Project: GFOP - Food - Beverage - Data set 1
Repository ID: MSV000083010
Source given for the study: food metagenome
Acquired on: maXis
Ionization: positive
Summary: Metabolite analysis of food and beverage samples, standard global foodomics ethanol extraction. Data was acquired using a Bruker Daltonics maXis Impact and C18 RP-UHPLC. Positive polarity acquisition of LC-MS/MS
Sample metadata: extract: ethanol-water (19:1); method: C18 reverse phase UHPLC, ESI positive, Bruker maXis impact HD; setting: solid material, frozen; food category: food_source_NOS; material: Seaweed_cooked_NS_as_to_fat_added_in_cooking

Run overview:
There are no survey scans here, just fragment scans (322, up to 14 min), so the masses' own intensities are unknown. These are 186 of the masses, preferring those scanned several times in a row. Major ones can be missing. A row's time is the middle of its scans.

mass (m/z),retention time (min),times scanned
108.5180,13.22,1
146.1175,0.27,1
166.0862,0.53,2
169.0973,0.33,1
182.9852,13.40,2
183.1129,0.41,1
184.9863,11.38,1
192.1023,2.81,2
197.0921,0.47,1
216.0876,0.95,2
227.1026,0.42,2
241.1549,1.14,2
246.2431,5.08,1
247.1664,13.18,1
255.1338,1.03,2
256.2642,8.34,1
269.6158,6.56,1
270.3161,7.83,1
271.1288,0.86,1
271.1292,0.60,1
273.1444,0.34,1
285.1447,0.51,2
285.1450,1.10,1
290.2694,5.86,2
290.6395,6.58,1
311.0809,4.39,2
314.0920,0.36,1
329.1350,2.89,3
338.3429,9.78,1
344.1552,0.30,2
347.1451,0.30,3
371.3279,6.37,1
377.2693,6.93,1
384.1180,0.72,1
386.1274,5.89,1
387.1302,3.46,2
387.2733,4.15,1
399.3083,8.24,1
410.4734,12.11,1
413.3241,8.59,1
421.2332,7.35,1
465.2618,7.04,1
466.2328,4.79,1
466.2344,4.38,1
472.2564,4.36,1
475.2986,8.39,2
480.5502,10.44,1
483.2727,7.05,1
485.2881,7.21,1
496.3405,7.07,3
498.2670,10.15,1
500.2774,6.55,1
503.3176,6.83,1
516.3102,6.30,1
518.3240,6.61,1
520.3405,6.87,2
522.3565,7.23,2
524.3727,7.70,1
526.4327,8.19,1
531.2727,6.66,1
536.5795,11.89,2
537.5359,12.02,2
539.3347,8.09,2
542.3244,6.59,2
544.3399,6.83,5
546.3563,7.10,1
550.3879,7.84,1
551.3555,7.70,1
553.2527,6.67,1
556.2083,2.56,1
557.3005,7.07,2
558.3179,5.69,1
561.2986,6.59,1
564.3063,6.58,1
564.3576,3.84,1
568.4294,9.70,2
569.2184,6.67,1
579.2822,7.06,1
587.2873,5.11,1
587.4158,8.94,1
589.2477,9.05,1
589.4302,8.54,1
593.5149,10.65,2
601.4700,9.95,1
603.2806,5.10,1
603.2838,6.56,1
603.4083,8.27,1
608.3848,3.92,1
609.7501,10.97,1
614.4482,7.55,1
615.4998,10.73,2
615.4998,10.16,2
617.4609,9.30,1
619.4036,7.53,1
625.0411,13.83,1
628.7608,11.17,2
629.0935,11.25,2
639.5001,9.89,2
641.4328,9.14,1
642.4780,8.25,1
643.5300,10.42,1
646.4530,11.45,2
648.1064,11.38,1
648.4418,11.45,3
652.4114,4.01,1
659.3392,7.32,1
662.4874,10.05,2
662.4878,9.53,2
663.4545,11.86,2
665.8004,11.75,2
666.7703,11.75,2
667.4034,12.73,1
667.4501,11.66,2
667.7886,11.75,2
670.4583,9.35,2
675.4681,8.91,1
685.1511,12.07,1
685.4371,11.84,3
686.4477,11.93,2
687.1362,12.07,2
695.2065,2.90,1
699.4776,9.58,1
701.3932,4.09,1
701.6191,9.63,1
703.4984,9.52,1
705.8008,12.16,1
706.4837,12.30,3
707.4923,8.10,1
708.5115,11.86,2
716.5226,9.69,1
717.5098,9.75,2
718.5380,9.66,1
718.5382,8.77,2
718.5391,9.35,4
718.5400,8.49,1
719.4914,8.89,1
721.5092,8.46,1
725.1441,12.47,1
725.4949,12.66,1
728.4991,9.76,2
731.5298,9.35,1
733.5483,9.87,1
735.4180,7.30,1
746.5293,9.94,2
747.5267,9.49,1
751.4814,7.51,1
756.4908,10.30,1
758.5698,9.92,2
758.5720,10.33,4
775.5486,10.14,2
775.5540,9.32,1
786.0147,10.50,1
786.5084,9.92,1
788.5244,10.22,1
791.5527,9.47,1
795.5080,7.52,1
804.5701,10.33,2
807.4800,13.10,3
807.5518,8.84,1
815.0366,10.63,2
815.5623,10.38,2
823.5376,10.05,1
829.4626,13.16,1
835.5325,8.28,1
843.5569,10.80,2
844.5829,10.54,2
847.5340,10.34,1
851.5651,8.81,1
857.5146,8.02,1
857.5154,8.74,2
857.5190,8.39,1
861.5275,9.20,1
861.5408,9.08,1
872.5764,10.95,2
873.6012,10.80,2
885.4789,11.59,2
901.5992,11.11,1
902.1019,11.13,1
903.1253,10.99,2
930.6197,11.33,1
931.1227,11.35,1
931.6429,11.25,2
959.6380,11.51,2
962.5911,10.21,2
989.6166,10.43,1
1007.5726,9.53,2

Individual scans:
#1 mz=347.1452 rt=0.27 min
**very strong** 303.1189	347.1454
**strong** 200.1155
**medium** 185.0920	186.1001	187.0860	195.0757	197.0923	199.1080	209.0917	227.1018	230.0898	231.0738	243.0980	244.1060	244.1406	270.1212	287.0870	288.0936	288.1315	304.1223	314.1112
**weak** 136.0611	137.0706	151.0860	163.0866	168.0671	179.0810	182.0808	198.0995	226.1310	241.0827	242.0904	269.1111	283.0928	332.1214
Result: C14H22N2O8, [M+H]+: Porphyra-334 or an isomer (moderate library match). COC1=C(NC(C(=O)O)C(C)O)CC(O)(CO)CC1=NCC(=O)O.
Annotated peaks:
- 137.0706 = C7H9N2O+
- 163.0866 = C9H11N2O+ loss of C5H12O7
- 182.0808 = C9H12NO3+ loss of C5H11NO5
- 185.0920 = C8H13N2O3+ loss of C6H10O5
- 187.0860 = C11H11N2O+
- 195.0757 = C9H11N2O3+ loss of C5H12O5
- 197.0923 = C9H13N2O3+ loss of C5H10O5
- 199.1080 = C9H15N2O3+ loss of C5H8O5
- 209.0917 = C10H13N2O3+ loss of C4H10O5
- 227.1018 = C10H15N2O4+ loss of C4H8O4
- 241.0827 = C10H13N2O5+ loss of C4H10O3
- 243.0980 = C10H15N2O5+ loss of C4H8O3
- 244.1060 = C10H16N2O5+•
- 283.0928 = C12H15N2O6+
- 287.0870 = C11H15N2O7+ loss of C3H8O
- 288.1315 = C12H20N2O6+•
- 303.1189 = C12H19N2O7+ loss of C2H4O
- 347.1454 = C14H23N2O8+ (precursor)

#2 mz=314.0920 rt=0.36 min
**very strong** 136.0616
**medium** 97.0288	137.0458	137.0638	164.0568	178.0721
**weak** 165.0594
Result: [M+H]+ of C11H15N5O4S, probably 5'-Deoxy-5'-(methylsulfinyl)adenosine, C[S+]([O-])CC1OC(n2cnc3c(N)ncnc32)C(O)C1O.
Chance of each structure for C11H15N5O4S [M+H]+:
- 5'-Deoxy-5'-(methylsulfinyl)adenosine, C[S+]([O-])CC1OC(n2cnc3c(N)ncnc32)C(O)C1O (70%)
- something else (30%)
Annotated peaks:
- 97.0288 = C5H5O2+
- 136.0616 = C5H6N5+ protonated adenine
- 137.0458 = C5H5N4O+ loss of C6H11NO3S
- 164.0568 = C6H6N5O+ loss of C5H10O3S
- 178.0721 = C7H8N5O+ loss of C4H8O3S

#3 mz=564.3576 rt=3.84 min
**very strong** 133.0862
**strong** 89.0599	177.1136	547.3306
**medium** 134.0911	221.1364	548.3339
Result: Level 3: C24H50O13 | [M+NH4]+ | dodecaethylene glycol or isomer | OCCOCCOCCOCCOCCOCCOCCOCCOCCOCCOCCOCCO.
Annotated peaks:
- 89.0599 = C4H9O2+
- 133.0862 = C6H13O3+
- 547.3306 = C24H51O13+ loss of NH3

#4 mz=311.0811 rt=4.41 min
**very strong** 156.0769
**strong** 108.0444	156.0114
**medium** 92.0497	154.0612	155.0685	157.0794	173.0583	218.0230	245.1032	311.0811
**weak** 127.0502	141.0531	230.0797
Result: [M+H]+ of C12H14N4O4S, probably Sulfadimethoxine, COc1cc(NS(=O)(=O)c2ccc(N)cc2)nc(OC)n1. Likely class: Benzene and substituted derivatives.
Chance of each structure for C12H14N4O4S [M+H]+:
- Sulfadimethoxine, COc1cc(NS(=O)(=O)c2ccc(N)cc2)nc(OC)n1 (79%)
- sulphamoprine, COc1cc(OC)nc(NS(=O)(=O)c2ccc(N)cc2)n1 (9%)
- Sulfadoxine, COc1ncnc(NS(=O)(=O)c2ccc(N)cc2)c1OC (5%)
- something else (7%)
Annotated peaks:
- 92.0497 = C6H6N+ from *c1ccc(N)cc1
- 108.0444 = C6H6NO+
- 154.0612 = C6H8N3O2+ from *Nc1cc(OC)nc(OC)n1
- 156.0114 = C6H6NO2S+ from *S(=O)(=O)c1ccc(N)cc1
- 156.0769 = C6H10N3O2+ from *Nc1cc(OC)nc(OC)n1
- 218.0230 = C6H8N3O4S+ from *S(=O)(=O)Nc1cc(OC)nc(OC)n1
- 245.1032 = C12H13N4O2+ loss of H2O2S
- 311.0811 = C12H15N4O4S+ (precursor)

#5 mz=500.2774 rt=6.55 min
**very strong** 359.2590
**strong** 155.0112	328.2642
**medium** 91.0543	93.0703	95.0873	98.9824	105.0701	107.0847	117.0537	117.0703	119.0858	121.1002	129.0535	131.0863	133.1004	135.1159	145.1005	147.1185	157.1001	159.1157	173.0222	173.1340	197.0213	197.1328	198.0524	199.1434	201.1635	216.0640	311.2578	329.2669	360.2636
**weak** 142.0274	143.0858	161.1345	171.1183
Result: Level 3: LPE 20:5 | C25H42NO7P | [M+H]+. Double-bond position and branching are not determined.
Annotated peaks:
- 91.0543 = C7H7+
- 93.0703 = C7H9+
- 105.0701 = C8H9+
- 107.0847 = C8H11+
- 117.0703 = C9H9+
- 119.0858 = C9H11+
- 131.0863 = C10H11+
- 133.1004 = C10H13+
- 142.0274 = C2H9NO4P+
- 143.0858 = C11H11+
- 145.1005 = C11H13+
- 155.0112 = C3H8O5P+
- 197.0213 = C5H10O6P+
- 197.1328 = C15H17+
- 198.0524 = C5H13NO5P+
- 201.1635 = C15H21+
- 216.0640 = C5H15NO6P+
- 311.2578 = C19H35O3+ loss of C6H8NO4P
- 328.2642 = C22H34NO+ loss of C3H9O6P
- 359.2590 = C23H35O3+ loss of C2H8NO4P

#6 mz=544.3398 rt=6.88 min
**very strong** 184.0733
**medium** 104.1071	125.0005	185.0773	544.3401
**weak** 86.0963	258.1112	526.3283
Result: lysophosphatidylcholine; LPC 20:4; C28H50NO7P; [M+H]+.
Annotated peaks:
- 104.1071 = C5H14NO+
- 125.0005 = C2H6O4P+
- 184.0733 = C5H15NO4P+
- 544.3401 = C28H51NO7P+ (precursor)

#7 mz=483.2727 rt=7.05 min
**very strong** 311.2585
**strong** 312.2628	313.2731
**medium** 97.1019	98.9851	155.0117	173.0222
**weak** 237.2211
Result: A weak lead: LPG 16:1, C22H43O9P, [M+H]+.
Annotated peaks:
- 97.1019 = C7H13+
- 98.9851 = H4O4P+
- 311.2585 = C19H35O3+ loss of C3H9O6P
- 313.2731 = C19H37O3+ loss of C3H7O6P

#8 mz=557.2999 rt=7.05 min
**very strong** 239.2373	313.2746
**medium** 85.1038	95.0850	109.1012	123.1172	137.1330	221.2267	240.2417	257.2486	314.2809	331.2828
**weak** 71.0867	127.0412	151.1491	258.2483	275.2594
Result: A weak lead: SQMG 16:0, C25H48O11S, [M+H]+.
Annotated peaks:
- 95.0850 = C7H11+
- 109.1012 = C8H13+
- 123.1172 = C9H15+
- 137.1330 = C10H17+
- 151.1491 = C11H19+
- 221.2267 = C16H29+
- 239.2373 = C16H31O+
- 257.2486 = C16H33O2+
- 313.2746 = C19H37O3+

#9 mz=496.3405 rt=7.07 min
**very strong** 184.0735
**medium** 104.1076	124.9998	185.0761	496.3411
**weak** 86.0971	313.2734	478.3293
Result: Lipid: LPC 16:0 (C24H50NO7P, [M+H]+). Branching and the place of the chain on the backbone are not determined.
Annotated peaks:
- 104.1076 = C5H14NO+
- 124.9998 = C2H6O4P+
- 184.0735 = C5H15NO4P+
- 478.3293 = C24H49NO6P+ loss of H2O
- 496.3411 = C24H51NO7P+ (precursor)

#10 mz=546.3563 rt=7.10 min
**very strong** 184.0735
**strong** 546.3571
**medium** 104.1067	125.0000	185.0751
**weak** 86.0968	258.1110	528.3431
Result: Lipid: LPC 20:3 (C28H52NO7P, [M+H]+).
Annotated peaks:
- 104.1067 = C5H14NO+
- 125.0000 = C2H6O4P+
- 184.0735 = C5H15NO4P+
- 528.3431 = C28H51NO6P+ loss of H2O
- 546.3571 = C28H53NO7P+ (precursor)

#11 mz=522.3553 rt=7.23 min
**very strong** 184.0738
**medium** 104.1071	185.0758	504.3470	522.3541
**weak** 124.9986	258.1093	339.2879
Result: [M+H]+ of LPC 18:1, C26H52NO7P (rule-based lipid annotation). Double-bond position and branching are not determined.
Annotated peaks:
- 104.1071 = C5H14NO+
- 184.0738 = C5H15NO4P+
- 504.3470 = C26H51NO6P+ loss of H2O
- 522.3541 = C26H53NO7P+ (precursor)

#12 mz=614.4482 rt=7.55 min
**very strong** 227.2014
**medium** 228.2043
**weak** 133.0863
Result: [M+NH4]+ of C30H60O11; probably CCCCCCCCCCCC(=O)OCCOCCOCCOCCOCCOCCOCCOCCOCCO or a near isomer.
Annotated peaks:
- 133.0863 = C6H13O3+
- 227.2014 = C14H27O2+

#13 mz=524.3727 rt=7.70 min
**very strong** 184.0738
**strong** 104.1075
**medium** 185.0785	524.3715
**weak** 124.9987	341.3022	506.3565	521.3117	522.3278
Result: Level 3: LPC 18:0 | C26H54NO7P | [M+H]+. The spectrum gives chain length, not branching or attachment site.
Annotated peaks:
- 104.1075 = C5H14NO+
- 184.0738 = C5H15NO4P+
- 524.3715 = C26H55NO7P+ (precursor)

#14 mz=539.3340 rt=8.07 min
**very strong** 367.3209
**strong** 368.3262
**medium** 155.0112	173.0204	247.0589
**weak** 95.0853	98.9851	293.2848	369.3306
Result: Likely the lipid LPG 20:1 (C26H51O9P, [M+H]+).
Annotated peaks:
- 95.0853 = C7H11+
- 155.0112 = C3H8O5P+
- 173.0204 = C3H10O6P+
- 247.0589 = C6H16O8P+
- 367.3209 = C23H43O3+ loss of C3H9O6P

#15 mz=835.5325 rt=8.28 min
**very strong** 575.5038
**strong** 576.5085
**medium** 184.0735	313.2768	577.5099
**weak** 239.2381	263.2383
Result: A weak lead: PI 34:2, C43H79O13P, [M+H]+.
Annotated peaks:
- 575.5038 = C37H67O4+

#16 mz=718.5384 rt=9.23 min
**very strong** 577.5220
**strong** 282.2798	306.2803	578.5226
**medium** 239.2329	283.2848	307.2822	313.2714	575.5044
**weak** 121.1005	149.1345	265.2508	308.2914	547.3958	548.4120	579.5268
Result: Lipid: PE 34:1 (C39H76NO8P, [M+H]+). Sum composition; the individual chains are not resolved.
Annotated peaks:
- 282.2798 = C18H36NO+
- 306.2803 = C20H36NO+
- 575.5044 = C37H67O4+
- 577.5220 = C37H69O4+ loss of C2H8NO4P

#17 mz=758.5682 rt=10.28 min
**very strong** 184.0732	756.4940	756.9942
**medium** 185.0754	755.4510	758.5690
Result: Lipid: PC 34:2 (C42H80NO8P, [M+H]+).
Annotated peaks:
- 184.0732 = C5H15NO4P+
- 758.5690 = C42H81NO8P+ (precursor)

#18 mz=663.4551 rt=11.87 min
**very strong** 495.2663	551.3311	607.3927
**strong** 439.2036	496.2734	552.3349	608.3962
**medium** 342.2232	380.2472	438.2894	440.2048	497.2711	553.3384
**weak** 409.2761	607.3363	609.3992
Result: Neutral formula C42H63O4P ([M+H]+); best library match Tris(2,4-di-tert-butylphenyl)phosphate, SMILES CC(C)(C)c1ccc(OP(=O)(Oc2ccc(C(C)(C)C)cc2C(C)(C)C)Oc2ccc(C(C)(C)C)cc2C(C)(C)C)c(C(C)(C)C)c1.
Annotated peaks:
- 439.2036 = C26H32O4P+
- 495.2663 = C30H40O4P+ loss of C12H24
- 496.2734 = C30H41O4P+•
- 551.3311 = C34H48O4P+ loss of C8H16
- 607.3927 = C38H56O4P+ loss of C4H8

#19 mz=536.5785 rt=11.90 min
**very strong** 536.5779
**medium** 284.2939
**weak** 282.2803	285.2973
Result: Tentatively N-octadecyloctadecanamide, CCCCCCCCCCCCCCCCCCNC(=O)CCCCCCCCCCCCCCCCC or a related isomer (C36H73NO, [M+H]+).
Annotated peaks:
- 282.2803 = C18H36NO+
- 284.2939 = C18H38NO+
- 536.5779 = C36H74NO+ (precursor)

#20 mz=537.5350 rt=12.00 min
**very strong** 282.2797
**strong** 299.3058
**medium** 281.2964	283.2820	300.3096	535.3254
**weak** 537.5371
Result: Tentatively N-[2-(hexadecanoylamino)ethyl]hexadecanamide, CCCCCCCCCCCCCCCC(=O)NCCNC(=O)CCCCCCCCCCCCCCC or a related isomer (C34H68N2O2, [M+H]+).
Annotated peaks:
- 281.2964 = C18H37N2+
- 282.2797 = C18H36NO+
- 299.3058 = C18H39N2O+
- 537.5371 = C34H69N2O2+ (precursor)

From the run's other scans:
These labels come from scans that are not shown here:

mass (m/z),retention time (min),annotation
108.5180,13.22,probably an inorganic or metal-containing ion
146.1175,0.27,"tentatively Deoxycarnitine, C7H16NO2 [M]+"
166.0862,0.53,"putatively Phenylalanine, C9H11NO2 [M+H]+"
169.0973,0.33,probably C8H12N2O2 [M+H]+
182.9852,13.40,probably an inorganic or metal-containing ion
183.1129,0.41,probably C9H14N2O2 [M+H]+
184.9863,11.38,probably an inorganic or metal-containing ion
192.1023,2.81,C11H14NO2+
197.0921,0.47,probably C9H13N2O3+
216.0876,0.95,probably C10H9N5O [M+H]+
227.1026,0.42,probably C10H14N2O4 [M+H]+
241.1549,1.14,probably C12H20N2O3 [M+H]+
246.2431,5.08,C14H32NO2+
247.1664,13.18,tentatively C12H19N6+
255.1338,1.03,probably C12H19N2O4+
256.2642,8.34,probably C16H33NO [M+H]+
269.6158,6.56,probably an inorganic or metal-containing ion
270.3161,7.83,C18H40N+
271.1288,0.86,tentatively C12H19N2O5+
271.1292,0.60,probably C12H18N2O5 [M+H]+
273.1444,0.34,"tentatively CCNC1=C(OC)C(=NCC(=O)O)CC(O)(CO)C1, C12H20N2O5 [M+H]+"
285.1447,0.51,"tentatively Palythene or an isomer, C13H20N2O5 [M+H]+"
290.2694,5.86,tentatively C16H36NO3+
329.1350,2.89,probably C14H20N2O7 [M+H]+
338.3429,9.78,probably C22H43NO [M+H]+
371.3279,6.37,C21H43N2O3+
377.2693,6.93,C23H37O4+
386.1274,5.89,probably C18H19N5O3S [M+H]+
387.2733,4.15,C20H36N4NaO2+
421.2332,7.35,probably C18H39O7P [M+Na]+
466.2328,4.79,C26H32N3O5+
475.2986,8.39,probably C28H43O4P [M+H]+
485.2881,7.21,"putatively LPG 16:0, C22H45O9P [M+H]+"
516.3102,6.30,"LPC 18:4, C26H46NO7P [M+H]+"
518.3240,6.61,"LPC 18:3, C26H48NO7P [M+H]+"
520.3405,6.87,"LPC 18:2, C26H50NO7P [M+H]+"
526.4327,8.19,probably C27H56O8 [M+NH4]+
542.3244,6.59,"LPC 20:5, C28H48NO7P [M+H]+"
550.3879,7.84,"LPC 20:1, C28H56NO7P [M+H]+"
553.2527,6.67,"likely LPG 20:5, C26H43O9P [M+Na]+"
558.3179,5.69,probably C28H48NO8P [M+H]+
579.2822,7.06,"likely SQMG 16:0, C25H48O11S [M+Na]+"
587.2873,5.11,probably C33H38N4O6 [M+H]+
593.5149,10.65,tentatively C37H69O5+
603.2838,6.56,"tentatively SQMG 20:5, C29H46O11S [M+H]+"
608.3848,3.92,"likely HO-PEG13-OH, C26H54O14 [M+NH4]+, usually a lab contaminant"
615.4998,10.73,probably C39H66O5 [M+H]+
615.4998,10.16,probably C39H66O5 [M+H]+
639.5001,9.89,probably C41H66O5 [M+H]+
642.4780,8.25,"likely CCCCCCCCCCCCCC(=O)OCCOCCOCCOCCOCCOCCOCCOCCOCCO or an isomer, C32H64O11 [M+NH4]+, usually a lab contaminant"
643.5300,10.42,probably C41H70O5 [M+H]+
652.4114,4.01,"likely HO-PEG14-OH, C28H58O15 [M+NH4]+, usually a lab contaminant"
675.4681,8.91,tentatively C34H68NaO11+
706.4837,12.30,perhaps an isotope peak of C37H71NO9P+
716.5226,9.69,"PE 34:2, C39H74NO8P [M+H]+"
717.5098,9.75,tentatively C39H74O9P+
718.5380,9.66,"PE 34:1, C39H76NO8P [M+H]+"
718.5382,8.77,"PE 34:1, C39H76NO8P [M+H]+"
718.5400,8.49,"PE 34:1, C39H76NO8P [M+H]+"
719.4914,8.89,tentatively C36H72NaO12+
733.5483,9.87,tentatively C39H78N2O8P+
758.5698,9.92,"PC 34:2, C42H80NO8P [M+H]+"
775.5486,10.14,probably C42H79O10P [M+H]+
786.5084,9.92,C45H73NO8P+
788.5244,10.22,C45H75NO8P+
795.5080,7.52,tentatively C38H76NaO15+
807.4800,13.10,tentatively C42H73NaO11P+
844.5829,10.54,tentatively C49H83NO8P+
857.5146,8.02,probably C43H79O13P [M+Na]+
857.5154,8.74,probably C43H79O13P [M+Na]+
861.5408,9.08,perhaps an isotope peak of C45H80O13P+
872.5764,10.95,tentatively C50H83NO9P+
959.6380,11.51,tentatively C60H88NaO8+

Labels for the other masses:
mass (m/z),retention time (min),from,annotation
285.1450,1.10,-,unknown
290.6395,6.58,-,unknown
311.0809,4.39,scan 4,"likely Sulfadimethoxine, C12H14N4O4S [M+H]+, often an added standard"
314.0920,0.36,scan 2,"likely 5'-Deoxy-5'-(methylsulfinyl)adenosine, C11H15N5O4S [M+H]+"
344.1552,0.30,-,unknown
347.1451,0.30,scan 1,"tentatively Porphyra-334 or an isomer, C14H22N2O8 [M+H]+"
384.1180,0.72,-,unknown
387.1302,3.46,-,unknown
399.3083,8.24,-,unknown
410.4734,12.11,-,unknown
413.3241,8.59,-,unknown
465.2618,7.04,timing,probably [M+H-H2O]+ of the molecule that gives 483.2727 (tentatively LPG 16:1)
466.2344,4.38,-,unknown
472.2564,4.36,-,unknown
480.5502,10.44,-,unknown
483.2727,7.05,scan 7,"tentatively LPG 16:1, C22H43O9P [M+H]+"
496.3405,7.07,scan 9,"LPC 16:0, C24H50NO7P [M+H]+"
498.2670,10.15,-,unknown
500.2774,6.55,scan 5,"LPE 20:5, C25H42NO7P [M+H]+"
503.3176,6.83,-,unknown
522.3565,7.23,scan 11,"LPC 18:1, C26H52NO7P [M+H]+"
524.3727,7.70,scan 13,"LPC 18:0, C26H54NO7P [M+H]+"
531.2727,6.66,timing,probably [M+H]+ of the molecule that gives 553.2527 (likely LPG 20:5)
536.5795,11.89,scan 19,"tentatively N-octadecyloctadecanamide or an isomer, C36H73NO [M+H]+, usually a lab contaminant"
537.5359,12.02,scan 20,"tentatively N-[2-(hexadecanoylamino)ethyl]hexadecanamide or an isomer, C34H68N2O2 [M+H]+, usually a lab contaminant"
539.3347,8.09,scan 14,"likely LPG 20:1, C26H51O9P [M+H]+"
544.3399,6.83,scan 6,"LPC 20:4, C28H50NO7P [M+H]+"
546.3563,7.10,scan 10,"LPC 20:3, C28H52NO7P [M+H]+"
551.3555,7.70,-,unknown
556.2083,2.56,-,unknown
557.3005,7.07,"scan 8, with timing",probably [M+H]+ of the molecule that gives 579.2822 (likely SQMG 16:0)
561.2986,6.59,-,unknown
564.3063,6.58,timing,probably [M+Na]+ of the molecule that gives 542.3244 (LPC 20:5)
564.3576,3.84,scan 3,"tentatively dodecaethylene glycol or an isomer, C24H50O13 [M+NH4]+, usually a lab contaminant"
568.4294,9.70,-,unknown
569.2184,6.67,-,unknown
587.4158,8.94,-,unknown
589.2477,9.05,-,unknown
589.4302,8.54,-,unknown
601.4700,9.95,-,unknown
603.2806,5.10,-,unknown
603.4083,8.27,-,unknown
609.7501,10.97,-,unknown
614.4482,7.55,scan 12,"likely CCCCCCCCCCCC(=O)OCCOCCOCCOCCOCCOCCOCCOCCOCCO or an isomer, C30H60O11 [M+NH4]+, usually a lab contaminant"
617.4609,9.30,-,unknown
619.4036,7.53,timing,"probably [M+Na]+ of the molecule that gives 614.4482 (likely CCCCCCCCCCCC(=O)OCCOCCOCCOCCOCCOCCOCCOCCOCCO or an isomer), usually a lab contaminant"
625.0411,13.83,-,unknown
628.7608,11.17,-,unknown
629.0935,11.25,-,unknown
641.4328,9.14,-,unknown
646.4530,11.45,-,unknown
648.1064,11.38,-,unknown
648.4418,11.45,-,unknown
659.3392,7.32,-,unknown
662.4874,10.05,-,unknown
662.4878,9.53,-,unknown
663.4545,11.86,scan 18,"putatively Tris(2,4-di-tert-butylphenyl)phosphate, C42H63O4P [M+H]+, usually a lab contaminant"
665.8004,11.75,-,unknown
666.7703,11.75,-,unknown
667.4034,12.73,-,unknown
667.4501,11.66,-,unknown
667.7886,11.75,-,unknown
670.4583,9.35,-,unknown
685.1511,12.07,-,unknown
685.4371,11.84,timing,"probably [M+Na]+ of the molecule that gives 663.4545 (putatively Tris(2,4-di-tert-butylphenyl)phosphate), usually a lab contaminant"
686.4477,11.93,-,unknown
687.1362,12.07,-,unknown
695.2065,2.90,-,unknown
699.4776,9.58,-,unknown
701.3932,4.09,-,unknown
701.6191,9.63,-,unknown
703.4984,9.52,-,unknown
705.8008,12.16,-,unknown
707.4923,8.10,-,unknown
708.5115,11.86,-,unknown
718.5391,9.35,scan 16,"PE 34:1, C39H76NO8P [M+H]+"
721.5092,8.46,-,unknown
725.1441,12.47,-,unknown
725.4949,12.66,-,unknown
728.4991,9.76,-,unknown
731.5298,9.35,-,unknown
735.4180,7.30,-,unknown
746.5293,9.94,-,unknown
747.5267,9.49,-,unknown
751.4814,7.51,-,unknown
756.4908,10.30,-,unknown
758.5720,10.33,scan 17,"PC 34:2, C42H80NO8P [M+H]+"
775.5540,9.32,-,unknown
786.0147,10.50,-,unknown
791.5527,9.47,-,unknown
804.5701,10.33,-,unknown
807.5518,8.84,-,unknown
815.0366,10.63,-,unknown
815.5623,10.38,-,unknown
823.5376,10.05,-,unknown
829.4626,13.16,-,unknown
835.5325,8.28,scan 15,"tentatively PI 34:2, C43H79O13P [M+H]+"
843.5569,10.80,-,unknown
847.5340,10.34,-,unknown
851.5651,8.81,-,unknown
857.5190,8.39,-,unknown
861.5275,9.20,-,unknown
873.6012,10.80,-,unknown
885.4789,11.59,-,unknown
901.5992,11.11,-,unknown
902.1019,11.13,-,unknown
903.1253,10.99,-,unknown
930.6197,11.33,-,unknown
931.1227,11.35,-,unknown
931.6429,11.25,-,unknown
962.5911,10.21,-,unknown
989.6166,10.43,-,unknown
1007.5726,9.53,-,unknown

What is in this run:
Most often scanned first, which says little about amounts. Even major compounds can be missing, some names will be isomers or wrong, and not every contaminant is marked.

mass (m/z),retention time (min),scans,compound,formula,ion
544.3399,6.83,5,LPC 20:4,C28H50NO7P,[M+H]+
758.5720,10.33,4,PC 34:2,C42H80NO8P,[M+H]+
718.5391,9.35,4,PE 34:1,C39H76NO8P,[M+H]+
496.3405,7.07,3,LPC 16:0,C24H50NO7P,[M+H]+
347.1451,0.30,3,tentatively Porphyra-334 or an isomer,C14H22N2O8,[M+H]+
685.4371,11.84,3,"putatively Tris(2,4-di-tert-butylphenyl)phosphate, usually a lab contaminant",C42H63O4P,probably [M+Na]+
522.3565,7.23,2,LPC 18:1,C26H52NO7P,[M+H]+
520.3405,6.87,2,LPC 18:2,C26H50NO7P,[M+H]+
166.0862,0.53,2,putatively Phenylalanine,C9H11NO2,[M+H]+
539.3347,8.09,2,likely LPG 20:1,C26H51O9P,[M+H]+
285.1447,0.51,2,tentatively Palythene or an isomer,C13H20N2O5,[M+H]+
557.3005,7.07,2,likely SQMG 16:0,C25H48O11S,probably [M+H]+
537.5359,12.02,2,"tentatively N-[2-(hexadecanoylamino)ethyl]hexadecanamide or an isomer, usually a lab contaminant",C34H68N2O2,[M+H]+
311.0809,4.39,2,"likely Sulfadimethoxine, often an added standard",C12H14N4O4S,[M+H]+
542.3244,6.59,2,LPC 20:5,C28H48NO7P,[M+H]+
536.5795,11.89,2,"tentatively N-octadecyloctadecanamide or an isomer, usually a lab contaminant",C36H73NO,[M+H]+
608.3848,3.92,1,"likely HO-PEG13-OH, usually a lab contaminant",C26H54O14,[M+NH4]+
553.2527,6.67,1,likely LPG 20:5,C26H43O9P,[M+Na]+
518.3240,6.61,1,LPC 18:3,C26H48NO7P,[M+H]+
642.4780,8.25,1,"likely CCCCCCCCCCCCCC(=O)OCCOCCOCCOCCOCCOCCOCCOCCOCCO or an isomer, usually a lab contaminant",C32H64O11,[M+NH4]+
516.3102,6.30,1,LPC 18:4,C26H46NO7P,[M+H]+
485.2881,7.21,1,putatively LPG 16:0,C22H45O9P,[M+H]+
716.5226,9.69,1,PE 34:2,C39H74NO8P,[M+H]+
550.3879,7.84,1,LPC 20:1,C28H56NO7P,[M+H]+
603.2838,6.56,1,tentatively SQMG 20:5,C29H46O11S,[M+H]+
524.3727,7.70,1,LPC 18:0,C26H54NO7P,[M+H]+
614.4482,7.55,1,"likely CCCCCCCCCCCC(=O)OCCOCCOCCOCCOCCOCCOCCOCCOCCO or an isomer, usually a lab contaminant",C30H60O11,[M+NH4]+
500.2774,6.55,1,LPE 20:5,C25H42NO7P,[M+H]+
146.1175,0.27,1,tentatively Deoxycarnitine,C7H16NO2,[M]+
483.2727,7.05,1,tentatively LPG 16:1,C22H43O9P,[M+H]+
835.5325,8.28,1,tentatively PI 34:2,C43H79O13P,[M+H]+
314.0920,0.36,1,likely 5'-Deoxy-5'-(methylsulfinyl)adenosine,C11H15N5O4S,[M+H]+
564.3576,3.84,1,"tentatively dodecaethylene glycol or an isomer, usually a lab contaminant",C24H50O13,[M+NH4]+
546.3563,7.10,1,LPC 20:3,C28H52NO7P,[M+H]+
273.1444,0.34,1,tentatively CCNC1=C(OC)C(=NCC(=O)O)CC(O)(CO)C1,C12H20N2O5,[M+H]+
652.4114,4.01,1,"likely HO-PEG14-OH, usually a lab contaminant",C28H58O15,[M+NH4]+